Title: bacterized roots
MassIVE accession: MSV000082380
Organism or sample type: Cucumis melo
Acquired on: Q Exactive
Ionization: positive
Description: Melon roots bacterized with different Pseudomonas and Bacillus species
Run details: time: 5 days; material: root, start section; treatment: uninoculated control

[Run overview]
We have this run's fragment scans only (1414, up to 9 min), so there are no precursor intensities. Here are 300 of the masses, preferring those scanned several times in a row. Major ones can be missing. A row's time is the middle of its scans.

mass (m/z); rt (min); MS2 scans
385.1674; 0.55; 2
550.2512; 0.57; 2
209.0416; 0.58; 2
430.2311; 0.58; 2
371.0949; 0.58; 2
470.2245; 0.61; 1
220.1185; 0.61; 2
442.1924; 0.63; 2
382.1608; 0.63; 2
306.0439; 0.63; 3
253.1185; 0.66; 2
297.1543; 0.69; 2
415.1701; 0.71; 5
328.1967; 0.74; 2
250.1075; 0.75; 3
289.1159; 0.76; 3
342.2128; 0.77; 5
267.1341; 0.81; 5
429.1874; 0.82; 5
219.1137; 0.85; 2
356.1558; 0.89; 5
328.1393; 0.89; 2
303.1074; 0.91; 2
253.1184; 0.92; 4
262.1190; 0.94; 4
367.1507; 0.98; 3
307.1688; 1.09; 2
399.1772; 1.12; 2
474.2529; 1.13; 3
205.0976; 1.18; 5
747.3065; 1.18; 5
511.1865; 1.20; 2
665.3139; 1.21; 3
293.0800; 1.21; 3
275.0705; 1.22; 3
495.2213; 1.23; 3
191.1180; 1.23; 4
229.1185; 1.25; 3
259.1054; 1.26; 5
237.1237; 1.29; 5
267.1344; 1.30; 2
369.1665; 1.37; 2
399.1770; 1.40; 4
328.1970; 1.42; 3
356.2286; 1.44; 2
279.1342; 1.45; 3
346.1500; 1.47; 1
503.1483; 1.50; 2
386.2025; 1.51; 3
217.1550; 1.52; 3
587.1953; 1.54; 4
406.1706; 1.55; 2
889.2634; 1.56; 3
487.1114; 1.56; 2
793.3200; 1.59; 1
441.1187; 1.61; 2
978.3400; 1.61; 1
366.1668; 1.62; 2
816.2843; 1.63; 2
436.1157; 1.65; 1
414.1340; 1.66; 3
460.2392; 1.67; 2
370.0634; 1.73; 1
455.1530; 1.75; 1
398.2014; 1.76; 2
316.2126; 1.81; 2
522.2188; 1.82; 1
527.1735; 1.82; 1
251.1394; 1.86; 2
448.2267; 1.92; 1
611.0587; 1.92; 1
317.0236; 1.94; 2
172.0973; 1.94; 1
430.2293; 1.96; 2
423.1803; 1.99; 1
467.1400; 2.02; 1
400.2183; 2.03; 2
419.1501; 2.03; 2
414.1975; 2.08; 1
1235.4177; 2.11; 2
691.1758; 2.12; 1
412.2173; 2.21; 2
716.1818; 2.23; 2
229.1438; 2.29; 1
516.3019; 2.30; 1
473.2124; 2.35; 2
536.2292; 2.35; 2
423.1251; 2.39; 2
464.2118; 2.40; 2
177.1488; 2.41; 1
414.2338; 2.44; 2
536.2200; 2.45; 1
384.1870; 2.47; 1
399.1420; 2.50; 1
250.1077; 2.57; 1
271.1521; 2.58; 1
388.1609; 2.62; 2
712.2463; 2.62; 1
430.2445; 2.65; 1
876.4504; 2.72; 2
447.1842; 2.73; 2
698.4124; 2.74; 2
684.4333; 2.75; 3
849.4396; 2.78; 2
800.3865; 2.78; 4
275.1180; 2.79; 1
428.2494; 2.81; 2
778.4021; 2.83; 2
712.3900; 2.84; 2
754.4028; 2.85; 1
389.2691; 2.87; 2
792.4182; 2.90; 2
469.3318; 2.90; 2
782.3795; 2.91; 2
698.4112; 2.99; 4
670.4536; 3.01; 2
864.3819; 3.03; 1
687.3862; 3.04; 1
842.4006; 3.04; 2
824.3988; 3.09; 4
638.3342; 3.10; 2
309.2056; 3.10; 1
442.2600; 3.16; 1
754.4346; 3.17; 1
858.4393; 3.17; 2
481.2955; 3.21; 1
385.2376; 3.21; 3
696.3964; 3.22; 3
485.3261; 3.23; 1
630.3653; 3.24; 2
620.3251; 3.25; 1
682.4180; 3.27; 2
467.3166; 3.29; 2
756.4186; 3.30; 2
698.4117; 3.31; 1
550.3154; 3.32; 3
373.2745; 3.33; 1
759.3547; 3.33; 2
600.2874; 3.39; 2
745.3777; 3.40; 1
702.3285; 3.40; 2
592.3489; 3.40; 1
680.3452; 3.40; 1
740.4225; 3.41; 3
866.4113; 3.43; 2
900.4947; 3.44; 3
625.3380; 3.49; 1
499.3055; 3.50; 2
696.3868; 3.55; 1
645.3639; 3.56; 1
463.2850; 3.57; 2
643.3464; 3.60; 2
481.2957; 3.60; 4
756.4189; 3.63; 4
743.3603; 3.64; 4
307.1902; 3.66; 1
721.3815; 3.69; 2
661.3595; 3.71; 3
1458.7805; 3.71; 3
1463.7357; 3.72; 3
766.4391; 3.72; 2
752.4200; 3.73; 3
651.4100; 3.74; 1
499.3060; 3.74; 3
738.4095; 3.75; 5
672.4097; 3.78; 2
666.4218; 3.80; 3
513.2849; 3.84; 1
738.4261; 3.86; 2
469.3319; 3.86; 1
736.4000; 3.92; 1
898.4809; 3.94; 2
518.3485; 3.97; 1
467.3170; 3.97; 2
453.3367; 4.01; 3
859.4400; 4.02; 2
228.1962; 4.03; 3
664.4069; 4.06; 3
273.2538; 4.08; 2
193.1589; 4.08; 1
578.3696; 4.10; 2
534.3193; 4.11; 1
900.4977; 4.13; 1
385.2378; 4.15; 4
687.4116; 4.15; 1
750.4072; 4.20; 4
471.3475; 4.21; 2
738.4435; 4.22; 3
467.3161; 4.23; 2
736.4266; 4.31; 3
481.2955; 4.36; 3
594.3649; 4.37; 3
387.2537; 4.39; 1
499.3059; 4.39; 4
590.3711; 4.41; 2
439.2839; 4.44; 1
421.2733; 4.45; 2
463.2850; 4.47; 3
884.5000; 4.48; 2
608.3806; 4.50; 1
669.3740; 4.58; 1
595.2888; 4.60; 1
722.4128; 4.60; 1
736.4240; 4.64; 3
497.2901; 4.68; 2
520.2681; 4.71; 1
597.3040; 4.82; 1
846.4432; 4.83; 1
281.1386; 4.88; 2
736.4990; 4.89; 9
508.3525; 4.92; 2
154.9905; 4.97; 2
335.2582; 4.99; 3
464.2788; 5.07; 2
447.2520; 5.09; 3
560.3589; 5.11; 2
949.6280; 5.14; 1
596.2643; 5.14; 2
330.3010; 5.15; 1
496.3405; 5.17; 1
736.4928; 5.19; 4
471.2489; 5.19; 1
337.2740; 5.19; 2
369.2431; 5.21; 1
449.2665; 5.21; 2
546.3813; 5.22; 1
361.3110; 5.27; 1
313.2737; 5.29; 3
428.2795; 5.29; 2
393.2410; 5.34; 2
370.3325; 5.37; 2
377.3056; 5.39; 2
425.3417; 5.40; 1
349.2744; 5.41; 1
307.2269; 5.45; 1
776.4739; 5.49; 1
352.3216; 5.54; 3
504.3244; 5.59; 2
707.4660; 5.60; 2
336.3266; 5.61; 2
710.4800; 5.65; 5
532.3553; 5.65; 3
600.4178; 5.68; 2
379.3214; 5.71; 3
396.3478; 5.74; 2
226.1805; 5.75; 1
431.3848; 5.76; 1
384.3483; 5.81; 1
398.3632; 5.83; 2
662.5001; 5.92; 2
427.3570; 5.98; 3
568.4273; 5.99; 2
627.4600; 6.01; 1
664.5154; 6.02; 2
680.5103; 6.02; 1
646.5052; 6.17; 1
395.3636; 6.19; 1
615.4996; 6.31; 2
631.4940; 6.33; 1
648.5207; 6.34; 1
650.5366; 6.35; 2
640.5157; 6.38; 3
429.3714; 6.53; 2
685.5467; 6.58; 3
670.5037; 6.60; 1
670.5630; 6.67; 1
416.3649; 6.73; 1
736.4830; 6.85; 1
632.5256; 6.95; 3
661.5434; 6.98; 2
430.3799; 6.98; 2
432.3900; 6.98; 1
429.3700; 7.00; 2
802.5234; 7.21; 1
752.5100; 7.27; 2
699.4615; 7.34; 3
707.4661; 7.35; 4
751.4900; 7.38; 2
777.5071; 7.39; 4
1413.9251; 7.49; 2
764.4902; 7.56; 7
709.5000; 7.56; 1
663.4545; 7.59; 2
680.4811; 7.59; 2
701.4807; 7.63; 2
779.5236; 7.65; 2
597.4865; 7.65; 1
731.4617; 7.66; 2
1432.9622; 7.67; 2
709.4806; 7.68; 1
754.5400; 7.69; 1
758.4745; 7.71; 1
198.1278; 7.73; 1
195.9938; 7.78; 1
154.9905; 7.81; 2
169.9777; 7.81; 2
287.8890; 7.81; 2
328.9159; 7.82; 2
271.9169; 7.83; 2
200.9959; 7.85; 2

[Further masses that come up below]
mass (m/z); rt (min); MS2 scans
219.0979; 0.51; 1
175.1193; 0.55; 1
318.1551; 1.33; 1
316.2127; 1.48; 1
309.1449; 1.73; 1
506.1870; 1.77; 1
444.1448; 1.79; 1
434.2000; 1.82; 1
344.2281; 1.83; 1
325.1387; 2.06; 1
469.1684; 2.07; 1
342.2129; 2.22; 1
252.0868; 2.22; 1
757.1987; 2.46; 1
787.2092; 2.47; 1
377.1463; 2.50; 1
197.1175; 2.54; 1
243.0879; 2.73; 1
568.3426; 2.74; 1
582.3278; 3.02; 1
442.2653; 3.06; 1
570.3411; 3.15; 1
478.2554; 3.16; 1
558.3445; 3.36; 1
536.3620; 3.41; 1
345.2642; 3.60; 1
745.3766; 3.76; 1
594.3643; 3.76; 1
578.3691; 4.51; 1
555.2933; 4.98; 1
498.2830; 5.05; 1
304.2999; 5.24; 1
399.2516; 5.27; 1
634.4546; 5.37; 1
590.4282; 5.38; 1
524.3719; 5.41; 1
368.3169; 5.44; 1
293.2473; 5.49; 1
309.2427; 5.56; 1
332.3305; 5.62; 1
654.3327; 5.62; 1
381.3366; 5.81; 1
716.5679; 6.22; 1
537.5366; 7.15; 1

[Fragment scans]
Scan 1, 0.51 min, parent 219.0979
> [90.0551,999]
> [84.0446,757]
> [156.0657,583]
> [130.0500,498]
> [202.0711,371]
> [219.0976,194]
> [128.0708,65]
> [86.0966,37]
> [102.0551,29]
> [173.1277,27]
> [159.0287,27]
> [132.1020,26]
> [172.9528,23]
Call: [M+H]+ of Gamma-Glutamylalanine (C8H14N2O5); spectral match. CC(NC(=O)CCC(N)C(=O)O)C(=O)O. Class: Carboxylic acids and derivatives.
Annotated peaks: 84.0446: C4H6NO+; 90.0551: C3H8NO2+; 102.0551: C4H8NO2+ (*CCC(N)C(=O)O); 128.0708: C6H10NO2+ (loss of C2H5NO3); 130.0500: C5H8NO3+ (loss of C3H7NO2); 156.0657: C7H10NO3+ (loss of CH5NO2); 202.0711: C8H12NO5+ (loss of NH3); 219.0976: C8H15N2O5+ (precursor)

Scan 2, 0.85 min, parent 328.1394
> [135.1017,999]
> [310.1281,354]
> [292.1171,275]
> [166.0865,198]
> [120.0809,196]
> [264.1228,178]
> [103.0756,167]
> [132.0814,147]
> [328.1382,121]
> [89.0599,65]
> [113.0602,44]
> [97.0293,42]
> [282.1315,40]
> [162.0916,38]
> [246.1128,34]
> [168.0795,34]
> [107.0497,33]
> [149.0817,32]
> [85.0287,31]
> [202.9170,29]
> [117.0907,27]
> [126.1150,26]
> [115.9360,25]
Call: [M+H]+ of C15H21NO7; best candidate, uncertain: O=CC(NC(Cc1ccccc1)C(=O)O)C(O)C(O)C(O)CO. (p = 0.62). Class: Carboxylic acids and derivatives.
Structure candidates for C15H21NO7 [M+H]+, most likely first: O=CC(NC(Cc1ccccc1)C(=O)O)C(O)C(O)C(O)CO (0.62); NC(Cc1ccccc1)C(=O)OCC(O)C(O)C(O)C(O)C=O (0.08); NC(Cc1ccccc1)C(=O)OC(C=O)C(O)C(O)C(O)CO (0.03); something else (0.27)
Annotated peaks: 89.0599: C4H9O2+; 97.0293: C5H5O2+; 103.0756: C5H11O2+; 113.0602: C6H9O2+; 120.0809: C8H10N+; 132.0814: C9H10N+; 135.1017: C6H15O3+; 166.0865: C9H12NO2+; 264.1228: C14H18NO4+ (loss of CH2O2 + H2O); 292.1171: C15H18NO5+ (loss of 2 H2O); 310.1281: C15H20NO6+ (loss of H2O); 328.1382: C15H22NO7+ (precursor)

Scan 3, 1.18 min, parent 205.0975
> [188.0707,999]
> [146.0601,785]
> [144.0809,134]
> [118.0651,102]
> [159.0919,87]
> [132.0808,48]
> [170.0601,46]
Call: Neutral formula C11H12N2O2 ([M+H]+); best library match Tryptophan, SMILES NC(Cc1c[nH]c2ccccc12)C(=O)O. Could also be O=C(O)CNCc1c[nH]c2ccccc12. (Organoheterocyclic compounds > Indoles and derivatives).
Annotated peaks: 118.0651: C8H8N+ (loss of C3H5NO2); 132.0808: C9H10N+ (loss of C2H3NO2); 144.0809: C10H10N+ (loss of CH3NO2); 146.0601: C9H8NO+ (loss of C2H5NO); 159.0919: C10H11N2+ (loss of CH2O2); 170.0601: C11H8NO+ (loss of H2O + NH3); 188.0707: C11H10NO2+ (loss of NH3)

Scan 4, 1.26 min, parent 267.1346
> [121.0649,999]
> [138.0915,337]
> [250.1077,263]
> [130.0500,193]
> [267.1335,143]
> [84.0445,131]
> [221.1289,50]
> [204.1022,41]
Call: Likely gamma-glutamyltyramine, NC(CCC(=O)NCCc1ccc(O)cc1)C(=O)O (C13H18N2O4, [M+H]+). (p = 0.72). Class: Carboxylic acids and derivatives.
Structure candidates for C13H18N2O4 [M+H]+, most likely first: gamma-glutamyltyramine, NC(CCC(=O)NCCc1ccc(O)cc1)C(=O)O (0.72); NC(=O)CCC(NCCc1ccc(O)cc1)C(=O)O (0.03); something else (0.25)
Annotated peaks: 84.0445: C4H6NO+; 121.0649: C8H9O+ (*CCc1ccc(O)cc1); 130.0500: C5H8NO3+ (*C(=O)CCC(N)C(=O)O); 138.0915: C8H12NO+ (*NCCc1ccc(O)cc1); 204.1022: C12H14NO2+ (loss of CH5NO2); 221.1289: C12H17N2O2+ (loss of CH2O2); 250.1077: C13H16NO4+ (loss of NH3); 267.1335: C13H19N2O4+ (precursor)

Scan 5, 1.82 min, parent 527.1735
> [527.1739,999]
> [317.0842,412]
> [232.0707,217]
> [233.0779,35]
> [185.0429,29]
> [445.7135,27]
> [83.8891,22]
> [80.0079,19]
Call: Tentatively COc1cc(C=CCO)cc(OC)c1OC1OC(CO)C(O)C(O)C1OC1OCC(O)(CO)C1O or a related isomer (C22H32O13, [M+Na]+). (p = 0.51). Class: Organooxygen compounds.
Structure candidates for C22H32O13 [M+Na]+, most likely first: COc1cc(C=CCO)cc(OC)c1OC1OC(CO)C(O)C(O)C1OC1OCC(O)(CO)C1O (0.19); Tinosinen, COc1cc(C=CCO)cc(OC)c1OC1OC(CO)C(O)C(OC2OCC(O)(CO)C2O)C1O (0.16); COc1cc(C=CCO)cc(OC)c1OC1OC(CO)C(O)C(OC2OCC(O)(OC)C2O)C1O (0.04); something else (0.61)
Annotated peaks: 185.0429: C6H10NaO5+; 232.0707: C11H13NaO4+•; 233.0779: C11H14NaO4+; 317.0842: C11H18NaO9+; 527.1739: C22H32NaO13+ (precursor)

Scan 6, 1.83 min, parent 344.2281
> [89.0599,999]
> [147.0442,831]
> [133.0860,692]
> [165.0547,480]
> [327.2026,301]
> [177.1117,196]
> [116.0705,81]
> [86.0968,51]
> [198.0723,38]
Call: Likely heptaethylene glycol, OCCOCCOCCOCCOCCOCCOCCO (C14H30O8, [M+NH4]+). (p = 0.85). Class: Organooxygen compounds.
Structure candidates for C14H30O8 [M+NH4]+, most likely first: heptaethylene glycol, OCCOCCOCCOCCOCCOCCOCCO (0.85); something else (0.15)
Annotated peaks: 89.0599: C4H9O2+ (*CCOCCO); 133.0860: C6H13O3+ (*CCOCCOCCO); 147.0442: C9H7O2+; 165.0547: C9H9O3+; 177.1117: C8H17O4+ (*CCOCCOCCOCCO); 327.2026: C14H31O8+ (loss of NH3)

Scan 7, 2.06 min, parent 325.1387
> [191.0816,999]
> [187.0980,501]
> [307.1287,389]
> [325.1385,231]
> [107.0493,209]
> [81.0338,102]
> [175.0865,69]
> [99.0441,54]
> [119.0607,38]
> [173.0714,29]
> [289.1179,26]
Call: [M+H]+ of C15H20N2O6; best candidate, uncertain: Quinoxalinedione + 2Methyl +, Cc1cc2[nH]c(=O)c(=O)n(CC(O)C(O)C(O)CO)c2cc1C. A better scan would help confirm this. (p = 0.62).
Structure candidates for C15H20N2O6 [M+H]+, most likely first: Quinoxalinedione + 2Methyl +, Cc1cc2[nH]c(=O)c(=O)n(CC(O)C(O)C(O)CO)c2cc1C (0.62); something else (0.38)
Annotated peaks: 81.0338: C5H5O+; 99.0441: C5H7O2+; 107.0493: C7H7O+; 175.0865: C10H11N2O+; 191.0816: C10H11N2O2+; 307.1287: C15H19N2O5+ (loss of H2O); 325.1385: C15H21N2O6+ (precursor)

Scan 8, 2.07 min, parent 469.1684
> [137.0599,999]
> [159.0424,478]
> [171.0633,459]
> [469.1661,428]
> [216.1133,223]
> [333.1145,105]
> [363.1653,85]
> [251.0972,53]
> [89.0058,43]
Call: [M+Na]+ of C20H30O11; probably CCC(C)(O)C(O)C(=O)OCc1ccc(OC2OC(CO)C(O)C(O)C2O)c(OC)c1 or a near isomer. (p = 0.73). Class: Organooxygen compounds.
Structure candidates for C20H30O11 [M+Na]+, most likely first: CCC(C)(O)C(O)C(=O)OCc1ccc(OC2OC(CO)C(O)C(O)C2O)c(OC)c1 (0.22); something else (0.78)
Annotated peaks: 137.0599: C8H9O2+; 159.0424: C8H8NaO2+; 171.0633: C6H12NaO4+; 333.1145: C12H22NaO9+; 363.1653: C16H27O9+; 469.1661: C20H30NaO11+ (precursor)

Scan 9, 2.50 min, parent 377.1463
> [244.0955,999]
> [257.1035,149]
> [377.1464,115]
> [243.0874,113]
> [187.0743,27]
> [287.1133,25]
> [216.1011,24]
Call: [M+H]+ of C17H20N4O6; best candidate, uncertain: Riboflavin, Cc1cc2nc3c(=O)[nH]c(=O)nc-3n(CC(O)C(O)C(O)CO)c2cc1C. (p = 0.69). Class: Pteridines and derivatives. A better scan would help confirm this.
Structure candidates for C17H20N4O6 [M+H]+, most likely first: Riboflavin, Cc1cc2nc3c(=O)[nH]c(=O)nc-3n(CC(O)C(O)C(O)CO)c2cc1C (0.69); something else (0.31)
Annotated peaks: 244.0955: C12H12N4O2+•; 257.1035: C13H13N4O2+; 377.1464: C17H21N4O6+ (precursor)

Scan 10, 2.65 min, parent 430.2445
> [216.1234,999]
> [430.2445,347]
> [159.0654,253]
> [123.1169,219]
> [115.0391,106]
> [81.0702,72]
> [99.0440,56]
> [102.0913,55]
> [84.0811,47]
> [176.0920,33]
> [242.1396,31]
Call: Likely COC(=O)CCC(=O)OCCN1C(C)(C)CC(OC(=O)CCC(=O)OC)CC1(C)C (C21H35NO8, [M+H]+). (p = 0.78). Class: Carboxylic acids and derivatives.
Structure candidates for C21H35NO8 [M+H]+, most likely first: COC(=O)CCC(=O)OCCN1C(C)(C)CC(OC(=O)CCC(=O)OC)CC1(C)C (0.78); something else (0.22)
Annotated peaks: 81.0702: C6H9+; 84.0811: C5H10N+ tetrahydropyridinium (piperidine type); 99.0440: C5H7O2+; 102.0913: C5H12NO+; 115.0391: C5H7O3+ (*C(=O)CCC(=O)OC); 123.1169: C9H15+; 159.0654: C7H11O4+ (*CCOC(=O)CCC(=O)OC); 216.1234: C10H18NO4+; 430.2445: C21H36NO8+ (precursor)

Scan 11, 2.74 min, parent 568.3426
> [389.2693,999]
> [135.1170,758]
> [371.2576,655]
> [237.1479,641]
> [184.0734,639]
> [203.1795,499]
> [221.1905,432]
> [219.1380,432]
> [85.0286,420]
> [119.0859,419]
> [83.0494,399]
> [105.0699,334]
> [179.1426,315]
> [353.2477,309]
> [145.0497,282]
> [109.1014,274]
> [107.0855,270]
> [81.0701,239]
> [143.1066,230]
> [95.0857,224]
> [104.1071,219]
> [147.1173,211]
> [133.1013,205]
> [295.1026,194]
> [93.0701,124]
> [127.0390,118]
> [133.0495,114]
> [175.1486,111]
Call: Lipid: LPC 22:6 (C30H50NO7P, [M+H]+).
Annotated peaks: 81.0701: C6H9+; 83.0494: C5H7O+; 85.0286: C4H5O2+; 93.0701: C7H9+; 95.0857: C7H11+; 104.1071: C5H14NO+; 105.0699: C8H9+; 107.0855: C8H11+; 109.1014: C8H13+; 119.0859: C9H11+; 127.0390: C6H7O3+; 133.0495: C5H9O4+; 133.1013: C10H13+; 135.1170: C10H15+; 143.1066: C8H15O2+; 145.0497: C6H9O4+; 147.1173: C11H15+; 175.1486: C13H19+; 179.1426: C12H19O+; 184.0734: C5H15NO4P+; 203.1795: C15H23+; 219.1380: C14H19O2+; 221.1905: C15H25O+; 237.1479: C14H21O3+; 353.2477: C24H33O2+; 389.2693: C24H37O4+

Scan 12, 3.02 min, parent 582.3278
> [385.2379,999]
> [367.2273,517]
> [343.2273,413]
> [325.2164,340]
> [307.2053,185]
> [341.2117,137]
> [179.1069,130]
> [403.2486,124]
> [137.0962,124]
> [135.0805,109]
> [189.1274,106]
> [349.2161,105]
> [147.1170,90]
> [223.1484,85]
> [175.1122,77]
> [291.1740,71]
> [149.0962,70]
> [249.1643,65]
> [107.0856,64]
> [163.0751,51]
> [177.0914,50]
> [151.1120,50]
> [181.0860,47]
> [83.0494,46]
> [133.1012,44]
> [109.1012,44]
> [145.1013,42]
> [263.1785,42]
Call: Tentatively CC(=O)C1C(O)CC2(C)C3CC=C4C(CC(OC5OC(CO)C(O)C(O)C5O)C(=O)C4(C)C)C3(C)C(=O)CC12C or a related isomer (C30H44O10, [M+NH4]+). (p = 0.51). Class: Steroids and steroid derivatives.
Structure candidates for C30H44O10 [M+NH4]+, most likely first: CC(=O)C1C(O)CC2(C)C3CC=C4C(CC(OC5OC(CO)C(O)C(O)C5O)C(=O)C4(C)C)C3(C)C(=O)CC12C (0.39); something else (0.61)
Annotated peaks: 83.0494: C5H7O+; 107.0856: C8H11+; 109.1012: C8H13+; 133.1012: C10H13+; 135.0805: C9H11O+; 137.0962: C9H13O+; 145.1013: C11H13+; 147.1170: C11H15+; 149.0962: C10H13O+; 151.1120: C10H15O+; 163.0751: C10H11O2+; 175.1122: C12H15O+; 177.0914: C11H13O2+; 179.1069: C11H15O2+; 181.0860: C10H13O3+; 189.1274: C13H17O+; 223.1484: C17H19+; 249.1643: C19H21+; 291.1740: C21H23O+; 307.2053: C22H27O+; 325.2164: C22H29O2+; 341.2117: C22H29O3+; 343.2273: C22H31O3+; 385.2379: C24H33O4+; 403.2486: C24H35O5+

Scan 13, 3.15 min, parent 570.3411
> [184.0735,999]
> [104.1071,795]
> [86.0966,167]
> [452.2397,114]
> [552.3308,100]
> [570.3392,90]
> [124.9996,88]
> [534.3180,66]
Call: A weak lead: LPC 18:1;O3, C26H52NO10P, [M+H]+. (p = 0.95).
Annotated peaks: 86.0966: C5H12N+; 104.1071: C5H14NO+; 124.9996: C2H6O4P+; 184.0735: C5H15NO4P+; 452.2397: C20H39NO8P+; 534.3180: C26H49NO8P+ (loss of 2 H2O); 552.3308: C26H51NO9P+ (loss of H2O); 570.3392: C26H53NO10P+ (precursor)

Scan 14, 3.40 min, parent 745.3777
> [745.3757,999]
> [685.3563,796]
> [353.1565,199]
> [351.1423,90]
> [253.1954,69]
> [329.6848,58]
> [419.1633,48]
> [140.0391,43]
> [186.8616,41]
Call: Tentatively CC(=O)OC(C)(C)C=CC(=O)C(C)(O)C1C(O)CC2(C)C3CC=C4C(CC(OC5OC(CO)C(O)C(O)C5O)C(O)C4(C)C)C3(C)C(=O)CC12C or a related isomer (C38H58O13, [M+Na]+). (p = 0.51). Class: Steroids and steroid derivatives.
Structure candidates for C38H58O13 [M+Na]+, most likely first: CC(=O)OC(C)(C)C=CC(=O)C(C)(O)C1C(O)CC2(C)C3CC=C4C(CC(OC5OC(CO)C(O)C(O)C5O)C(O)C4(C)C)C3(C)C(=O)CC12C (0.37); CC(=O)OC(C)(C)C=CC(=O)C(C)(O)C1C(O)CC2(C)C3CC=C4C(CC(O)C(OC5OC(CO)C(O)C(O)C5O)C4(C)C)C3(C)C(=O)CC12C (in silico) (0.04); something else (0.59)
Annotated peaks: 253.1954: C19H25+; 351.1423: C16H24NaO7+; 353.1565: C16H26NaO7+; 685.3563: C36H54NaO11+ (loss of C2H4O2); 745.3757: C38H58NaO13+ (precursor)

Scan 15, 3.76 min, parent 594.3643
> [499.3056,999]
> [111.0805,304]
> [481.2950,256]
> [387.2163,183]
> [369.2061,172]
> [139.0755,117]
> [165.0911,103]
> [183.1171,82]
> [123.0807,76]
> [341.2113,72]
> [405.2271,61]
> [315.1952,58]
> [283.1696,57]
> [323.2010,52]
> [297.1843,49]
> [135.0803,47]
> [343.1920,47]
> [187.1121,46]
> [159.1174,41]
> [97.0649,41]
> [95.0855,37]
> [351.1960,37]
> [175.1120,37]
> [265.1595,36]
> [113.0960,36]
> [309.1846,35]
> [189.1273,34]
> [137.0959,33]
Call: Tentatively CC(=O)OC(C)(C)C=CC(=O)C(C)(O)C1C(O)CC2(C)C3C(O)C=C4C(CC(O)C(O)C4(C)C)C3(C)C(=O)CC12C or a related isomer (C32H48O9, [M+NH4]+). (p = 0.51). Class: Steroids and steroid derivatives.
Structure candidates for C32H48O9 [M+NH4]+, most likely first: CC(=O)OC(C)(C)C=CC(=O)C(C)(O)C1C(O)CC2(C)C3C(O)C=C4C(CC(O)C(O)C4(C)C)C3(C)C(=O)CC12C (0.34); CC(=O)OC1C(C(C)(O)C(=O)C=CC(C)(C)O)C2(C)CC(=O)C3(C)C4CC(O)C(O)C(C)(C)C4=CCC3C2(C)C1O (0.05); CC(=O)OC(C)(C)C=CC(=O)C(C)(O)C1C(O)CC2(C)C3CC=C(C(C)C)C(CC(=O)CO)C3(CO)C(=O)CC12C (0.04); CC(=O)OC1C(O)C(C(C)(O)C(=O)C=CC(C)(C)O)C2(C)CC(=O)C3(C)C4CC(O)C(O)C(C)(C)C4=CCC3C12C (0.04); something else (0.53)
Annotated peaks: 97.0649: C6H9O+; 111.0805: C7H11O+; 123.0807: C8H11O+; 135.0803: C9H11O+; 139.0755: C8H11O2+; 159.1174: C12H15+; 165.0911: C10H13O2+; 183.1171: C14H15+; 187.1121: C13H15O+; 283.1696: C19H23O2+; 297.1843: C20H25O2+; 315.1952: C20H27O3+; 323.2010: C22H27O2+; 341.2113: C22H29O3+; 343.1920: C21H27O4+; 387.2163: C23H31O5+; 405.2271: C23H33O6+; 481.2950: C30H41O5+; 499.3056: C30H43O6+

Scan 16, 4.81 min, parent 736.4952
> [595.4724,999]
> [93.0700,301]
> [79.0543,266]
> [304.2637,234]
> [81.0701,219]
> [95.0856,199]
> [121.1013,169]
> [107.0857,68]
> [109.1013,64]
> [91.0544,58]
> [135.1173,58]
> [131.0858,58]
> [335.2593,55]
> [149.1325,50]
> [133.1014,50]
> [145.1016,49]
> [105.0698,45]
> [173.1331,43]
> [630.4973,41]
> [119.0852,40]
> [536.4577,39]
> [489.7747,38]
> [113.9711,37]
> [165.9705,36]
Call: PE 36:6, C41H70NO8P, [M+H]+; phosphatidylethanolamine by its class-specific fragments.
Annotated peaks: 79.0543: C6H7+; 81.0701: C6H9+; 91.0544: C7H7+; 93.0700: C7H9+; 95.0856: C7H11+; 105.0698: C8H9+; 107.0857: C8H11+; 109.1013: C8H13+; 119.0852: C9H11+; 131.0858: C10H11+; 133.1014: C10H13+; 135.1173: C10H15+; 145.1016: C11H13+; 149.1325: C11H17+; 173.1331: C13H17+; 304.2637: C20H34NO+; 335.2593: C21H35O3+; 595.4724: C39H63O4+

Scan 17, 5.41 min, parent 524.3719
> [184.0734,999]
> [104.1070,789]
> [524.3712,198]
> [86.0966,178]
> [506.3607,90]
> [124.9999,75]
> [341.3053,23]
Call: Lipid: LPC 18:0 (C26H54NO7P, [M+H]+).
Annotated peaks: 86.0966: C5H12N+; 104.1070: C5H14NO+; 124.9999: C2H6O4P+; 184.0734: C5H15NO4P+; 506.3607: C26H53NO6P+ (loss of H2O); 524.3712: C26H55NO7P+ (precursor)

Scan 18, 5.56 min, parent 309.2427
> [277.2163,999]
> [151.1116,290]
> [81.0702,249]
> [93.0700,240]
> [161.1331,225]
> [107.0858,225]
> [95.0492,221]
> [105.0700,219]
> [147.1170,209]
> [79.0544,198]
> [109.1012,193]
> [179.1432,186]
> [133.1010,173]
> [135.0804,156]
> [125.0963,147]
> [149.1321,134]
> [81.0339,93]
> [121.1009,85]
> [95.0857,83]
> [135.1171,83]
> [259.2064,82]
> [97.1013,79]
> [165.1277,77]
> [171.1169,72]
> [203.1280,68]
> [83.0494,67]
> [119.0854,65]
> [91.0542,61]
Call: Likely the lipid FA 18:3;O methyl ester (C19H32O3, [M+H]+). (p = 0.75).
Annotated peaks: 79.0544: C6H7+; 81.0339: C5H5O+; 81.0702: C6H9+; 83.0494: C5H7O+; 91.0542: C7H7+; 93.0700: C7H9+; 95.0492: C6H7O+; 95.0857: C7H11+; 97.1013: C7H13+; 105.0700: C8H9+; 107.0858: C8H11+; 109.1012: C8H13+; 119.0854: C9H11+; 125.0963: C8H13O+; 133.1010: C10H13+; 135.0804: C9H11O+; 135.1171: C10H15+; 147.1170: C11H15+; 149.1321: C11H17+; 151.1116: C10H15O+; 161.1331: C12H17+; 165.1277: C11H17O+; 179.1432: C12H19O+; 259.2064: C18H27O+; 277.2163: C18H29O2+ (loss of CH4O)

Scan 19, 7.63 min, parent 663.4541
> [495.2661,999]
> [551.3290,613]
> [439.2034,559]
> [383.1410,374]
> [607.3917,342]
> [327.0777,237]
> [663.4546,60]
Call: Tris(2,4-di-tert-butylphenyl)phosphate, C42H63O4P, [M+H]+, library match (level 2). SMILES CC(C)(C)c1ccc(OP(=O)(Oc2ccc(C(C)(C)C)cc2C(C)(C)C)Oc2ccc(C(C)(C)C)cc2C(C)(C)C)c(C(C)(C)C)c1. (Organic acids and derivatives / Organic phosphoric acids and derivatives).
Annotated peaks: 383.1410: C22H24O4P+; 439.2034: C26H32O4P+; 495.2661: C30H40O4P+; 551.3290: C34H48O4P+; 607.3917: C38H56O4P+ (loss of C4H8); 663.4546: C42H64O4P+ (precursor)

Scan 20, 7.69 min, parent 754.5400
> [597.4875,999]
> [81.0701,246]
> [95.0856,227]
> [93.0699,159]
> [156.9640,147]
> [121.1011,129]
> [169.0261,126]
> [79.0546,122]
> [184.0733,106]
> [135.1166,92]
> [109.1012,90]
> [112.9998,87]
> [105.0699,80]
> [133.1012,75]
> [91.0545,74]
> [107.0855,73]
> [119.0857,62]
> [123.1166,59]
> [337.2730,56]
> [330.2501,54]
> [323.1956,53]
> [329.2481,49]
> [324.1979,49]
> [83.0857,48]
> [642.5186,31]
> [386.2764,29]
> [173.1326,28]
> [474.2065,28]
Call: Likely the lipid PA 39:5 (C42H73O8P, [M+NH4]+). (p = 0.80).
Annotated peaks: 79.0546: C6H7+; 81.0701: C6H9+; 83.0857: C6H11+; 91.0545: C7H7+; 93.0699: C7H9+; 95.0856: C7H11+; 105.0699: C8H9+; 107.0855: C8H11+; 109.1012: C8H13+; 112.9998: CH6O4P+; 119.0857: C9H11+; 123.1166: C9H15+; 133.1012: C10H13+; 135.1166: C10H15+; 169.0261: C4H10O5P+; 184.0733: C5H15NO4P+; 329.2481: C22H33O2+; 337.2730: C21H37O3+

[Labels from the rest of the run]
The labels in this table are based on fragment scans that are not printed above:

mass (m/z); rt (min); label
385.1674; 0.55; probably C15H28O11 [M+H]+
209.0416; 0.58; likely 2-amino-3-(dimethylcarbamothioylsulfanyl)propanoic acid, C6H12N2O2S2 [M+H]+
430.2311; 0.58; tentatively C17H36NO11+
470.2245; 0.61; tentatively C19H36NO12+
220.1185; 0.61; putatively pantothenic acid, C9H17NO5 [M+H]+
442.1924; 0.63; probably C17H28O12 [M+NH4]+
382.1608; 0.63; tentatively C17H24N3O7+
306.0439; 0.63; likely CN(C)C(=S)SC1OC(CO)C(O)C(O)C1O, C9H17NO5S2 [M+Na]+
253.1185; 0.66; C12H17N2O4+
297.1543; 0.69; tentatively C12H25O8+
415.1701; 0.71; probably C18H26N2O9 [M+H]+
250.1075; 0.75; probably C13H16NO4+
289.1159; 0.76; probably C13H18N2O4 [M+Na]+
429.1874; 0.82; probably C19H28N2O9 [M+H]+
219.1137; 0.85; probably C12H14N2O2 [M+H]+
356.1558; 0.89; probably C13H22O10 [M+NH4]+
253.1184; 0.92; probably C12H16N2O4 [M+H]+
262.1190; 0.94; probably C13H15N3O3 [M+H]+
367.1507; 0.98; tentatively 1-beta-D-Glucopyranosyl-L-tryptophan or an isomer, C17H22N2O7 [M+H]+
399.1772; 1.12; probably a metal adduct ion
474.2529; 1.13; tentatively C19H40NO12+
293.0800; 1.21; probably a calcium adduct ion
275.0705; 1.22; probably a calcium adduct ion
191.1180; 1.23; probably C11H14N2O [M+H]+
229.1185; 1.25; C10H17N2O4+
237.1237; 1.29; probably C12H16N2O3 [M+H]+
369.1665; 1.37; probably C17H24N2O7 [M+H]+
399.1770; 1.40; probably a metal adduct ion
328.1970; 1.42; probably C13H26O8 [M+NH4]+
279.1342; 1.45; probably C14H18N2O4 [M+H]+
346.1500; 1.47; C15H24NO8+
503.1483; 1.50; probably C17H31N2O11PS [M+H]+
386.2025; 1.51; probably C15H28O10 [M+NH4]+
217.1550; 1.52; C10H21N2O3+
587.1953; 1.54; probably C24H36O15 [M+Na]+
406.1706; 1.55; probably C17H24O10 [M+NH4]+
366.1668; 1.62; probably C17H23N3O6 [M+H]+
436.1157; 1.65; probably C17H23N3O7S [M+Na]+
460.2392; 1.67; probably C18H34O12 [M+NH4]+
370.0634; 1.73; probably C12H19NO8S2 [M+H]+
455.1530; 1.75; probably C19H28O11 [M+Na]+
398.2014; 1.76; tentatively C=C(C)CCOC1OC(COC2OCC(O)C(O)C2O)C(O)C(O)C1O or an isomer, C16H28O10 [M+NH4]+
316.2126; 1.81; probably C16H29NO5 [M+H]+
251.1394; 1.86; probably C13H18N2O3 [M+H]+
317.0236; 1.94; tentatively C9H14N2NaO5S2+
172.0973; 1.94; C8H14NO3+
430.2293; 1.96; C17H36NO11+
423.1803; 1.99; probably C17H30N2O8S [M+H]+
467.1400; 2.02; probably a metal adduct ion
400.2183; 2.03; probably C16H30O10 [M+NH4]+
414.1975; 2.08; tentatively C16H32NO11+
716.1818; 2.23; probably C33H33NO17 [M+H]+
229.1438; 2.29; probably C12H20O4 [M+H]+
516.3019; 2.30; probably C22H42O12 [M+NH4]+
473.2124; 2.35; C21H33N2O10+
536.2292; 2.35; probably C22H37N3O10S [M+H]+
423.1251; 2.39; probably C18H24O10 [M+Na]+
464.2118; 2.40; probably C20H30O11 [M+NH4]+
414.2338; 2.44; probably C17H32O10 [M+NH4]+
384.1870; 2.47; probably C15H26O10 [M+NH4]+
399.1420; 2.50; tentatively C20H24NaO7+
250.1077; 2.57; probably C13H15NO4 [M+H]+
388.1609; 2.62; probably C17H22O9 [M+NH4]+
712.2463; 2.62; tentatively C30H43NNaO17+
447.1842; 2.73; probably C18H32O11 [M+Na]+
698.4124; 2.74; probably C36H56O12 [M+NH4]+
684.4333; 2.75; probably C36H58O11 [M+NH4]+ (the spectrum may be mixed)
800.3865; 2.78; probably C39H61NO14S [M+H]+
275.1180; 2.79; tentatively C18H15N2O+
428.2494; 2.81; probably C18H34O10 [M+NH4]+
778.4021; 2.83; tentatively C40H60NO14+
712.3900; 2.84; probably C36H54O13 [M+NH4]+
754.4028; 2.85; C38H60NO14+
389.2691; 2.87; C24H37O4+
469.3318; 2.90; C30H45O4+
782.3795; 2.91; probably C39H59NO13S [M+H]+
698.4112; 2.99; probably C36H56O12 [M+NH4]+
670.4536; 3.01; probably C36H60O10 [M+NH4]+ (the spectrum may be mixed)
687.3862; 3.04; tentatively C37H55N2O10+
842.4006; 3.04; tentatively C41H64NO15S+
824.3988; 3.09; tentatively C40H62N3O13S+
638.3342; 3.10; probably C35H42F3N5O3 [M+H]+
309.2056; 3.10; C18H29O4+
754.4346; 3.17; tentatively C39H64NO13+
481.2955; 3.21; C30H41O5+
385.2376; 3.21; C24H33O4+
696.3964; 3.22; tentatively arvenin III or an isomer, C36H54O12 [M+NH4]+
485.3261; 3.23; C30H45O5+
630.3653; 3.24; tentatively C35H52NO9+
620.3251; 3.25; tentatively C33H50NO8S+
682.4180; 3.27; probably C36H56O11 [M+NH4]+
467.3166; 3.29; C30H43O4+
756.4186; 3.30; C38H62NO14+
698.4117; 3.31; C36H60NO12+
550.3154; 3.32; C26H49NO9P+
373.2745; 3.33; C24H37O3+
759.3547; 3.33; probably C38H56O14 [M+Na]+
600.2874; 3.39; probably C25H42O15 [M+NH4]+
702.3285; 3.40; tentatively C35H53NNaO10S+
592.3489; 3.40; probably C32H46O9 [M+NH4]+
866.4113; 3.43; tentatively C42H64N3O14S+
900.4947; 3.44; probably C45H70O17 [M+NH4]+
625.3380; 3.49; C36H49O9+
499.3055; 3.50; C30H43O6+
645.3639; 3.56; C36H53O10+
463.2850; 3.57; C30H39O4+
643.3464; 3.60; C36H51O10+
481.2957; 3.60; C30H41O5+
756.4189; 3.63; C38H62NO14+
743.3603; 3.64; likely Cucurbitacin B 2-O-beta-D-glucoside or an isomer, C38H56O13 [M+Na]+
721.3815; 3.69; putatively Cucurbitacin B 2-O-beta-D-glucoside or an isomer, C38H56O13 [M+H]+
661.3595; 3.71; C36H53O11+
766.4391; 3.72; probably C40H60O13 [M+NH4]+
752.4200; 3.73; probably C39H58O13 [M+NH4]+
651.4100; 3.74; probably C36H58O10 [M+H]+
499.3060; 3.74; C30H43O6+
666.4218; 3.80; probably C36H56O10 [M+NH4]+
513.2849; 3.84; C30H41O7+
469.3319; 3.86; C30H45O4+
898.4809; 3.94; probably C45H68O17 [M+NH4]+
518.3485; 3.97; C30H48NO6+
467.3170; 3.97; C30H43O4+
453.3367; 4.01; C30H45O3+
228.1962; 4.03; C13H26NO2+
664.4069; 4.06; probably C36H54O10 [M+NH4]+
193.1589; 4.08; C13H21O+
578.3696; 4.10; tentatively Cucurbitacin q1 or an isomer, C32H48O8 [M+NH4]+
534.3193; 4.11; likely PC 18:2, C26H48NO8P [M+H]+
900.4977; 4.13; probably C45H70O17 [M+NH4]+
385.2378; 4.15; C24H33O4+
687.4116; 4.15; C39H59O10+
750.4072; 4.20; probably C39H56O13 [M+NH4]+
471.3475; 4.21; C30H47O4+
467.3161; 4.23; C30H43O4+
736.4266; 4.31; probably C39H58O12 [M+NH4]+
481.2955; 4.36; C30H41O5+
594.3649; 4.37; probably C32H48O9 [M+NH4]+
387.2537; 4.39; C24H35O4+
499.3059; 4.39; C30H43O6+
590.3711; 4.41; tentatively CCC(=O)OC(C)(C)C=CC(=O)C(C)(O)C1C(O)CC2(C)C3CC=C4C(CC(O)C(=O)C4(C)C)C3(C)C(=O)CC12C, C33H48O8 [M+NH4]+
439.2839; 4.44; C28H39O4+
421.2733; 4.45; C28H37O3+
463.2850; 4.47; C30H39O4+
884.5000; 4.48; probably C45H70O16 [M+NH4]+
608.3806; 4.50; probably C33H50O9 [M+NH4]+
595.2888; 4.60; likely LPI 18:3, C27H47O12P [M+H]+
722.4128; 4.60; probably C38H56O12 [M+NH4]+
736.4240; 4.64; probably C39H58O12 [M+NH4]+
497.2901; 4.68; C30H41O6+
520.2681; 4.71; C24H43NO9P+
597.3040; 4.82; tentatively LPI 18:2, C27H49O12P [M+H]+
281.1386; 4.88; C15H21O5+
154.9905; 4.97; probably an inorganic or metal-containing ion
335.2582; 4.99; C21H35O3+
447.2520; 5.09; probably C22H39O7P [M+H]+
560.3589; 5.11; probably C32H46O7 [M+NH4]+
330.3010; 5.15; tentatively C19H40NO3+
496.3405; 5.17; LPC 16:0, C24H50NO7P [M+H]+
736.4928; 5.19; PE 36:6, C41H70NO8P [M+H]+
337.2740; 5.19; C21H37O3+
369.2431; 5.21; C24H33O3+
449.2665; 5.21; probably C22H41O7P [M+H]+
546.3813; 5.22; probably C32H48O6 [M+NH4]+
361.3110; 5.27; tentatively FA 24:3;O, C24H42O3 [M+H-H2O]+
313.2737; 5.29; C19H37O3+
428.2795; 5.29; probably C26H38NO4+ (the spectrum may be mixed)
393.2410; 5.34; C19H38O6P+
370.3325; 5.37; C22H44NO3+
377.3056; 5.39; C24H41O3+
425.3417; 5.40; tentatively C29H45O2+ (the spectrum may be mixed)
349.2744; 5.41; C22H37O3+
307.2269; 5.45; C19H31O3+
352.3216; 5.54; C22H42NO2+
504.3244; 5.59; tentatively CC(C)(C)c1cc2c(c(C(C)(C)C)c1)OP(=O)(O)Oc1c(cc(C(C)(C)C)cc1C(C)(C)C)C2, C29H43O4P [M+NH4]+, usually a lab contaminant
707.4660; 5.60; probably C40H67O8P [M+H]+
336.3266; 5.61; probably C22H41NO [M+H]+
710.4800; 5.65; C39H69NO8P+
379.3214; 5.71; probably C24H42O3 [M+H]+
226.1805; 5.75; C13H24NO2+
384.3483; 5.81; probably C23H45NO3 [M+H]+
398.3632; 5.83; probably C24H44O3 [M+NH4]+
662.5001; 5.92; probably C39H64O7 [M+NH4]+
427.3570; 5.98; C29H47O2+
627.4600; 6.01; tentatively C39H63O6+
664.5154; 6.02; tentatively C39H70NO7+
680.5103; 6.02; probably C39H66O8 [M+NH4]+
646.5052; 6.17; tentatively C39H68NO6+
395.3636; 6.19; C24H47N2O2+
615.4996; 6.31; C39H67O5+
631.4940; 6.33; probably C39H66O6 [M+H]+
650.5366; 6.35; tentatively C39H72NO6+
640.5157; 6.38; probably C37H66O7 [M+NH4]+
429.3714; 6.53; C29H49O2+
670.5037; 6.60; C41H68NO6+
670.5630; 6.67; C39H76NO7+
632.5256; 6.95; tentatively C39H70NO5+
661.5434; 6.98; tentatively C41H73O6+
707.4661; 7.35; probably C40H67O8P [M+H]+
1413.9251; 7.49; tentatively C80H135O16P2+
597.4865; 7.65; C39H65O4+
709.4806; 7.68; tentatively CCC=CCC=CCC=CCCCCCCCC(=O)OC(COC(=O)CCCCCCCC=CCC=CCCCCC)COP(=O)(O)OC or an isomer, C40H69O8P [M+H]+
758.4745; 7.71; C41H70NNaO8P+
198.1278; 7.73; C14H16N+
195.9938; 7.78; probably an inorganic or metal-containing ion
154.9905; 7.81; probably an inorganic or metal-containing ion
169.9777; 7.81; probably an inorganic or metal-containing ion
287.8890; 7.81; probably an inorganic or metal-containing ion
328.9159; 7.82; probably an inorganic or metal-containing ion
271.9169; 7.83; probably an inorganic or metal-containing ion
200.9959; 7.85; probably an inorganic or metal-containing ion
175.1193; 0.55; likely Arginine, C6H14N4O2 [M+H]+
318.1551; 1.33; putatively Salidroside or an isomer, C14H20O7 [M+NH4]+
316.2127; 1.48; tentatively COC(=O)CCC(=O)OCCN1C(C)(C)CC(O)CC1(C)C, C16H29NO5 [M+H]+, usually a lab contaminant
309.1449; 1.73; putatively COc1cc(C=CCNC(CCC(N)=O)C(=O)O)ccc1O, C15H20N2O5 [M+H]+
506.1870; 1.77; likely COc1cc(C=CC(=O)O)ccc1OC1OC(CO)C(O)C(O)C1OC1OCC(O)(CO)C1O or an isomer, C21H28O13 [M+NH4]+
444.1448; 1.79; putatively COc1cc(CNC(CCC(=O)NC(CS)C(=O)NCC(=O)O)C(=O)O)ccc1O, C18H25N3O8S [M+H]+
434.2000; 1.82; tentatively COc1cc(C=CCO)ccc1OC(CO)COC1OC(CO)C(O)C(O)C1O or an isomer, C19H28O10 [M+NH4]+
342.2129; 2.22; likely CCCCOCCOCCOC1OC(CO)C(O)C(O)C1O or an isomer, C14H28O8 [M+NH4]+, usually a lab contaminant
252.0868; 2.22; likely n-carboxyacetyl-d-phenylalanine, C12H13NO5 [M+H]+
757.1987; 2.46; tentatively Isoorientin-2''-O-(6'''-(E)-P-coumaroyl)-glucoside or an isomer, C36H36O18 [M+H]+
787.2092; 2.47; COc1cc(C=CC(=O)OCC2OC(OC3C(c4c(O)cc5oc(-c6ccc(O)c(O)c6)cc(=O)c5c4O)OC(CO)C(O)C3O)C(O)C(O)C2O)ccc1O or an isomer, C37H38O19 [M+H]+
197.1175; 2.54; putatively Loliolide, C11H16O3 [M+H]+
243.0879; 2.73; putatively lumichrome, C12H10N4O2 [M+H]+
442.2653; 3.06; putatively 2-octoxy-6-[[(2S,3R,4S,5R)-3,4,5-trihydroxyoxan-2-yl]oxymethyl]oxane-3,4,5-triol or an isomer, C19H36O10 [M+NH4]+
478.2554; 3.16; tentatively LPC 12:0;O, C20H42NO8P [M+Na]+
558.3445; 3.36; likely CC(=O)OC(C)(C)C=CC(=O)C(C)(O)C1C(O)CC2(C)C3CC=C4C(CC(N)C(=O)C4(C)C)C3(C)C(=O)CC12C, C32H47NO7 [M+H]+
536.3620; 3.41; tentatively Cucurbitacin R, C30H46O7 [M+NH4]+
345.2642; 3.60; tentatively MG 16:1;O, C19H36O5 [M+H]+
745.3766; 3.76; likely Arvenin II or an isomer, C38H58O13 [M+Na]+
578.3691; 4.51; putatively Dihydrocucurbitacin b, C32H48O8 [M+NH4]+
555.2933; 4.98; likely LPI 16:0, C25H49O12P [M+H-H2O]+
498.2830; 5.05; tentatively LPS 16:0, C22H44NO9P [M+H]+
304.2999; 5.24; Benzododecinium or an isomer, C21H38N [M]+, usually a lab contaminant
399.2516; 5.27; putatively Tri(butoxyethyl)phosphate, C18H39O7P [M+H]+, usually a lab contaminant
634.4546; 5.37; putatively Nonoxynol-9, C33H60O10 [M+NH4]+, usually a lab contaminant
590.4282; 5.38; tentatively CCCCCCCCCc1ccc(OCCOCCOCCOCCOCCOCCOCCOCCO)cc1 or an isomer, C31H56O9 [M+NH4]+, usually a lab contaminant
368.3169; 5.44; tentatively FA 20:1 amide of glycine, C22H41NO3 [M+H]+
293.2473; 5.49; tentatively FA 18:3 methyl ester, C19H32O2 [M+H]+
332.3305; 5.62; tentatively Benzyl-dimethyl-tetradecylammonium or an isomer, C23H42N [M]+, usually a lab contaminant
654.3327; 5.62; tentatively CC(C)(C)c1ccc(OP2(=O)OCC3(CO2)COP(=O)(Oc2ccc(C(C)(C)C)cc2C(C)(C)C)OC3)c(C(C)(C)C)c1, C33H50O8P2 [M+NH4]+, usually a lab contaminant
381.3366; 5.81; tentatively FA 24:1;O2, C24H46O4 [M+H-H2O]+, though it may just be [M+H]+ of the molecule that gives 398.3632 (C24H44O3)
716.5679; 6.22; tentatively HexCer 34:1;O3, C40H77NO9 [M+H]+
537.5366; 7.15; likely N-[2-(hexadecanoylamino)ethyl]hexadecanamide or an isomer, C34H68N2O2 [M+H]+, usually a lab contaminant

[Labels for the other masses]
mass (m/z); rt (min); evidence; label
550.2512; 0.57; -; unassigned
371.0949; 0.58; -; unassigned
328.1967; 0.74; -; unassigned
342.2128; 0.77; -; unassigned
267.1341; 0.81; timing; probably [M+H]+ of the molecule that gives 289.1159 (C13H18N2O4)
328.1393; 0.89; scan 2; tentatively O=CC(NC(Cc1ccccc1)C(=O)O)C(O)C(O)C(O)CO, C15H21NO7 [M+H]+
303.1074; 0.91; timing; probably [M+H-2H2O]+ of the molecule that gives 356.1558 (C13H22O10)
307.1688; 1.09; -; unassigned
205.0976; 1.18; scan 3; putatively Tryptophan or an isomer, C11H12N2O2 [M+H]+
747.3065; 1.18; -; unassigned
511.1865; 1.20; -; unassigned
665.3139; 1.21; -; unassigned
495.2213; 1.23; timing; probably [2M+Na]+ of the molecule that gives 237.1237 (C12H16N2O3)
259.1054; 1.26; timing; probably [M+Na]+ of the molecule that gives 237.1237 (C12H16N2O3)
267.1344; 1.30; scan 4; likely gamma-glutamyltyramine, C13H18N2O4 [M+H]+
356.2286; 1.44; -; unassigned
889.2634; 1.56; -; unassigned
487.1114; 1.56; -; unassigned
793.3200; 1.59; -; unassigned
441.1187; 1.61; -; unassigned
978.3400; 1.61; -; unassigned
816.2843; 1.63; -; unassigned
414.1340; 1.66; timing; probably [M+H]+ of the molecule that gives 436.1157 (C17H23N3O7S)
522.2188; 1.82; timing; probably [M+NH4]+ of the molecule that gives 527.1735 (C22H32O13)
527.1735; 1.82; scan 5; tentatively COc1cc(C=CCO)cc(OC)c1OC1OC(CO)C(O)C(O)C1OC1OCC(O)(CO)C1O or an isomer, C22H32O13 [M+Na]+
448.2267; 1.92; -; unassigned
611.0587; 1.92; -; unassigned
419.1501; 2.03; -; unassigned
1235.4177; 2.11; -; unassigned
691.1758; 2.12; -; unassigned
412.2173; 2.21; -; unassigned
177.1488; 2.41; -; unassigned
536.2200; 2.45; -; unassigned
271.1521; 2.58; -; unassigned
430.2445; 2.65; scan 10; likely COC(=O)CCC(=O)OCCN1C(C)(C)CC(OC(=O)CCC(=O)OC)CC1(C)C, C21H35NO8 [M+H]+, usually a lab contaminant
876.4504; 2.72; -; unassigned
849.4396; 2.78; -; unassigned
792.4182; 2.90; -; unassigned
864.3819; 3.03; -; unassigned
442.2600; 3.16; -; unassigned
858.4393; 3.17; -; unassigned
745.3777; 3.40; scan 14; tentatively CC(=O)OC(C)(C)C=CC(=O)C(C)(O)C1C(O)CC2(C)C3CC=C4C(CC(OC5OC(CO)C(O)C(O)C5O)C(O)C4(C)C)C3(C)C(=O)CC12C or an isomer, C38H58O13 [M+Na]+
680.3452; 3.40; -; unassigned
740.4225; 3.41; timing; probably [M+NH4]+ of the molecule that gives 745.3777 (C38H58O13)
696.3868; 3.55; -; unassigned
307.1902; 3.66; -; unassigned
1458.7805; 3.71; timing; probably [2M+NH4]+ of the molecule that gives 721.3815 (putatively Cucurbitacin B 2-O-beta-D-glucoside or an isomer)
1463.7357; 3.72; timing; probably [2M+Na]+ of the molecule that gives 721.3815 (putatively Cucurbitacin B 2-O-beta-D-glucoside or an isomer)
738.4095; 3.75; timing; probably [M+NH4]+ of the molecule that gives 721.3815 (putatively Cucurbitacin B 2-O-beta-D-glucoside or an isomer)
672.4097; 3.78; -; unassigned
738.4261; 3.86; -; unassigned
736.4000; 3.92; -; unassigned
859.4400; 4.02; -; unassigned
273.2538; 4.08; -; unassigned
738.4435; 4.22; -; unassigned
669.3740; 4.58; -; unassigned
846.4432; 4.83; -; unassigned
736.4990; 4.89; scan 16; PE 36:6, C41H70NO8P [M+H]+
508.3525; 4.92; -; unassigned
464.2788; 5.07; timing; probably [M+NH4]+ of the molecule that gives 447.2520 (C22H39O7P)
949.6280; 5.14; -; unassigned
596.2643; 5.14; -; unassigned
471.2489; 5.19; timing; probably [M+Na]+ of the molecule that gives 449.2665 (C22H41O7P)
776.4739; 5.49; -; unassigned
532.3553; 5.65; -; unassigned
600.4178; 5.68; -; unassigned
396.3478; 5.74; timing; probably [M+NH4]+ of the molecule that gives 379.3214 (C24H42O3)
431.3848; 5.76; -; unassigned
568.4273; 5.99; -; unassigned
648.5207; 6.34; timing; probably [M+NH4]+ of the molecule that gives 631.4940 (C39H66O6)
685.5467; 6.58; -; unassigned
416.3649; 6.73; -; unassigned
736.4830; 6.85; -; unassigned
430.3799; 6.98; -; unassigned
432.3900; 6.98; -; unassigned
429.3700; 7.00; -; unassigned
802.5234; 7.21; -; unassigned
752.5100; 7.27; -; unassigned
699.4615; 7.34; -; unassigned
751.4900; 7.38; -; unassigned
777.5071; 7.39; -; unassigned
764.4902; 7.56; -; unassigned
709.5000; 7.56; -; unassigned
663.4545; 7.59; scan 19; putatively Tris(2,4-di-tert-butylphenyl)phosphate, C42H63O4P [M+H]+, usually a lab contaminant
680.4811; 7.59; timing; probably [M+NH4]+ of the molecule that gives 663.4545 (putatively Tris(2,4-di-tert-butylphenyl)phosphate), usually a lab contaminant
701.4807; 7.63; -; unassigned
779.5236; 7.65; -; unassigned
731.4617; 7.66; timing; probably [M+Na]+ of the molecule that gives 709.4806 (C40H69O8P)
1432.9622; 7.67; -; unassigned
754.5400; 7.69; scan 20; likely PA 39:5, C42H73O8P [M+NH4]+
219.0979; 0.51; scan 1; putatively Gamma-Glutamylalanine, C8H14N2O5 [M+H]+
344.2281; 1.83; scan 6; likely heptaethylene glycol, C14H30O8 [M+NH4]+, usually a lab contaminant
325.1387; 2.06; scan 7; tentatively Quinoxalinedione + 2Methyl +, C15H20N2O6 [M+H]+
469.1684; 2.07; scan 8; likely CCC(C)(O)C(O)C(=O)OCc1ccc(OC2OC(CO)C(O)C(O)C2O)c(OC)c1 or an isomer, C20H30O11 [M+Na]+
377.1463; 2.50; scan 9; tentatively Riboflavin, C17H20N4O6 [M+H]+
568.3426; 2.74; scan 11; LPC 22:6, C30H50NO7P [M+H]+
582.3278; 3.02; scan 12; tentatively CC(=O)C1C(O)CC2(C)C3CC=C4C(CC(OC5OC(CO)C(O)C(O)C5O)C(=O)C4(C)C)C3(C)C(=O)CC12C or an isomer, C30H44O10 [M+NH4]+
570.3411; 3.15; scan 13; tentatively LPC 18:1;O3, C26H52NO10P [M+H]+
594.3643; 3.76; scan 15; tentatively CC(=O)OC(C)(C)C=CC(=O)C(C)(O)C1C(O)CC2(C)C3C(O)C=C4C(CC(O)C(O)C4(C)C)C3(C)C(=O)CC12C or an isomer, C32H48O9 [M+NH4]+
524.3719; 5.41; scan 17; LPC 18:0, C26H54NO7P [M+H]+
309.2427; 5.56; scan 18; likely FA 18:3;O methyl ester, C19H32O3 [M+H]+

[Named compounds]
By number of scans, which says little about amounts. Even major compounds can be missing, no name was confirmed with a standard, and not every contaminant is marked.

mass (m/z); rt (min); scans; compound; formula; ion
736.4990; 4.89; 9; PE 36:6; C41H70NO8P; [M+H]+
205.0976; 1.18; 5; putatively Tryptophan or an isomer; C11H12N2O2; [M+H]+
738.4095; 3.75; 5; putatively Cucurbitacin B 2-O-beta-D-glucoside or an isomer; C38H56O13; probably [M+NH4]+
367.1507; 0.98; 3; tentatively 1-beta-D-Glucopyranosyl-L-tryptophan or an isomer; C17H22N2O7; [M+H]+
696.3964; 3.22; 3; tentatively arvenin III or an isomer; C36H54O12; [M+NH4]+
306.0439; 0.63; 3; likely CN(C)C(=S)SC1OC(CO)C(O)C(O)C1O; C9H17NO5S2; [M+Na]+
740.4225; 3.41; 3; tentatively CC(=O)OC(C)(C)C=CC(=O)C(C)(O)C1C(O)CC2(C)C3CC=C4C(CC(OC5OC(CO)C(O)C(O)C5O)C(O)C4(C)C)C3(C)C(=O)CC12C or an isomer; C38H58O13; probably [M+NH4]+
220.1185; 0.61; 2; putatively pantothenic acid; C9H17NO5; [M+H]+
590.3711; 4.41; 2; tentatively CCC(=O)OC(C)(C)C=CC(=O)C(C)(O)C1C(O)CC2(C)C3CC=C4C(CC(O)C(=O)C4(C)C)C3(C)C(=O)CC12C; C33H48O8; [M+NH4]+
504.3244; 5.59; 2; tentatively CC(C)(C)c1cc2c(c(C(C)(C)C)c1)OP(=O)(O)Oc1c(cc(C(C)(C)C)cc1C(C)(C)C)C2, usually a lab contaminant; C29H43O4P; [M+NH4]+
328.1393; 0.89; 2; tentatively O=CC(NC(Cc1ccccc1)C(=O)O)C(O)C(O)C(O)CO; C15H21NO7; [M+H]+
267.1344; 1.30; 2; likely gamma-glutamyltyramine; C13H18N2O4; [M+H]+
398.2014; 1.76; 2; tentatively C=C(C)CCOC1OC(COC2OCC(O)C(O)C2O)C(O)C(O)C1O or an isomer; C16H28O10; [M+NH4]+
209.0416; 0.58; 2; likely 2-amino-3-(dimethylcarbamothioylsulfanyl)propanoic acid; C6H12N2O2S2; [M+H]+
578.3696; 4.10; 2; tentatively Cucurbitacin q1 or an isomer; C32H48O8; [M+NH4]+
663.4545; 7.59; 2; putatively Tris(2,4-di-tert-butylphenyl)phosphate, usually a lab contaminant; C42H63O4P; [M+H]+
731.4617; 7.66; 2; tentatively CCC=CCC=CCC=CCCCCCCCC(=O)OC(COC(=O)CCCCCCCC=CCC=CCCCCC)COP(=O)(O)OC or an isomer; C40H69O8P; probably [M+Na]+
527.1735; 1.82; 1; tentatively COc1cc(C=CCO)cc(OC)c1OC1OC(CO)C(O)C(O)C1OC1OCC(O)(CO)C1O or an isomer; C22H32O13; [M+Na]+
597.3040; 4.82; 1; tentatively LPI 18:2; C27H49O12P; [M+H]+
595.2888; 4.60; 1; likely LPI 18:3; C27H47O12P; [M+H]+
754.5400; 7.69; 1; likely PA 39:5; C42H73O8P; [M+NH4]+
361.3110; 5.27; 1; tentatively FA 24:3;O; C24H42O3; [M+H-H2O]+
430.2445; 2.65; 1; likely COC(=O)CCC(=O)OCCN1C(C)(C)CC(OC(=O)CCC(=O)OC)CC1(C)C, usually a lab contaminant; C21H35NO8; [M+H]+
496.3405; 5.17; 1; LPC 16:0; C24H50NO7P; [M+H]+
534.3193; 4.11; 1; likely PC 18:2; C26H48NO8P; [M+H]+
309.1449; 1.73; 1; putatively COc1cc(C=CCNC(CCC(N)=O)C(=O)O)ccc1O; C15H20N2O5; [M+H]+
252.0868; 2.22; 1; likely n-carboxyacetyl-d-phenylalanine; C12H13NO5; [M+H]+
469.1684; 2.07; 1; likely CCC(C)(O)C(O)C(=O)OCc1ccc(OC2OC(CO)C(O)C(O)C2O)c(OC)c1 or an isomer; C20H30O11; [M+Na]+
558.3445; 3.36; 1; likely CC(=O)OC(C)(C)C=CC(=O)C(C)(O)C1C(O)CC2(C)C3CC=C4C(CC(N)C(=O)C4(C)C)C3(C)C(=O)CC12C; C32H47NO7; [M+H]+
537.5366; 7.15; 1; likely N-[2-(hexadecanoylamino)ethyl]hexadecanamide or an isomer, usually a lab contaminant; C34H68N2O2; [M+H]+
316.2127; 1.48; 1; tentatively COC(=O)CCC(=O)OCCN1C(C)(C)CC(O)CC1(C)C, usually a lab contaminant; C16H29NO5; [M+H]+
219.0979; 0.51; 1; putatively Gamma-Glutamylalanine; C8H14N2O5; [M+H]+
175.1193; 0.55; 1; likely Arginine; C6H14N4O2; [M+H]+
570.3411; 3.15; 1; tentatively LPC 18:1;O3; C26H52NO10P; [M+H]+
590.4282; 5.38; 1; tentatively CCCCCCCCCc1ccc(OCCOCCOCCOCCOCCOCCOCCOCCO)cc1 or an isomer, usually a lab contaminant; C31H56O9; [M+NH4]+
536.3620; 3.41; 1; tentatively Cucurbitacin R; C30H46O7; [M+NH4]+
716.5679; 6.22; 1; tentatively HexCer 34:1;O3; C40H77NO9; [M+H]+
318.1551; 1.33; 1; putatively Salidroside or an isomer; C14H20O7; [M+NH4]+
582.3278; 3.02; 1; tentatively CC(=O)C1C(O)CC2(C)C3CC=C4C(CC(OC5OC(CO)C(O)C(O)C5O)C(=O)C4(C)C)C3(C)C(=O)CC12C or an isomer; C30H44O10; [M+NH4]+
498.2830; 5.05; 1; tentatively LPS 16:0; C22H44NO9P; [M+H]+
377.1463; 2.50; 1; tentatively Riboflavin; C17H20N4O6; [M+H]+
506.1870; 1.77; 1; likely COc1cc(C=CC(=O)O)ccc1OC1OC(CO)C(O)C(O)C1OC1OCC(O)(CO)C1O or an isomer; C21H28O13; [M+NH4]+
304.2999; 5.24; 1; Benzododecinium or an isomer, usually a lab contaminant; C21H38N; [M]+
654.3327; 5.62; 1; tentatively CC(C)(C)c1ccc(OP2(=O)OCC3(CO2)COP(=O)(Oc2ccc(C(C)(C)C)cc2C(C)(C)C)OC3)c(C(C)(C)C)c1, usually a lab contaminant; C33H50O8P2; [M+NH4]+
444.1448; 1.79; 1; putatively COc1cc(CNC(CCC(=O)NC(CS)C(=O)NCC(=O)O)C(=O)O)ccc1O; C18H25N3O8S; [M+H]+
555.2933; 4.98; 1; likely LPI 16:0; C25H49O12P; [M+H-H2O]+
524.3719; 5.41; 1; LPC 18:0; C26H54NO7P; [M+H]+
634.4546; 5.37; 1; putatively Nonoxynol-9, usually a lab contaminant; C33H60O10; [M+NH4]+
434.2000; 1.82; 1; tentatively COc1cc(C=CCO)ccc1OC(CO)COC1OC(CO)C(O)C(O)C1O or an isomer; C19H28O10; [M+NH4]+
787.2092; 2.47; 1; COc1cc(C=CC(=O)OCC2OC(OC3C(c4c(O)cc5oc(-c6ccc(O)c(O)c6)cc(=O)c5c4O)OC(CO)C(O)C3O)C(O)C(O)C2O)ccc1O or an isomer; C37H38O19; [M+H]+
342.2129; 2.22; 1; likely CCCCOCCOCCOC1OC(CO)C(O)C(O)C1O or an isomer, usually a lab contaminant; C14H28O8; [M+NH4]+
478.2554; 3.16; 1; tentatively LPC 12:0;O; C20H42NO8P; [M+Na]+
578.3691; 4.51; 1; putatively Dihydrocucurbitacin b; C32H48O8; [M+NH4]+
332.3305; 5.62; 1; tentatively Benzyl-dimethyl-tetradecylammonium or an isomer, usually a lab contaminant; C23H42N; [M]+
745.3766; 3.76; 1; likely Arvenin II or an isomer; C38H58O13; [M+Na]+
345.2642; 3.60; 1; tentatively MG 16:1;O; C19H36O5; [M+H]+
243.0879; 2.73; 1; putatively lumichrome; C12H10N4O2; [M+H]+
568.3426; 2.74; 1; LPC 22:6; C30H50NO7P; [M+H]+
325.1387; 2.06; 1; tentatively Quinoxalinedione + 2Methyl +; C15H20N2O6; [M+H]+
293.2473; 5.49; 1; tentatively FA 18:3 methyl ester; C19H32O2; [M+H]+
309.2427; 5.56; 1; likely FA 18:3;O methyl ester; C19H32O3; [M+H]+
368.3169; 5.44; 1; tentatively FA 20:1 amide of glycine; C22H41NO3; [M+H]+
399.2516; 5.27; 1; putatively Tri(butoxyethyl)phosphate, usually a lab contaminant; C18H39O7P; [M+H]+
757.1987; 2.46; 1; tentatively Isoorientin-2''-O-(6'''-(E)-P-coumaroyl)-glucoside or an isomer; C36H36O18; [M+H]+
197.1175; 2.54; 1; putatively Loliolide; C11H16O3; [M+H]+
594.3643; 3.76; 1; tentatively CC(=O)OC(C)(C)C=CC(=O)C(C)(O)C1C(O)CC2(C)C3C(O)C=C4C(CC(O)C(O)C4(C)C)C3(C)C(=O)CC12C or an isomer; C32H48O9; [M+NH4]+
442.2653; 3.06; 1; putatively 2-octoxy-6-[[(2S,3R,4S,5R)-3,4,5-trihydroxyoxan-2-yl]oxymethyl]oxane-3,4,5-triol or an isomer; C19H36O10; [M+NH4]+
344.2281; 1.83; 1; likely heptaethylene glycol, usually a lab contaminant; C14H30O8; [M+NH4]+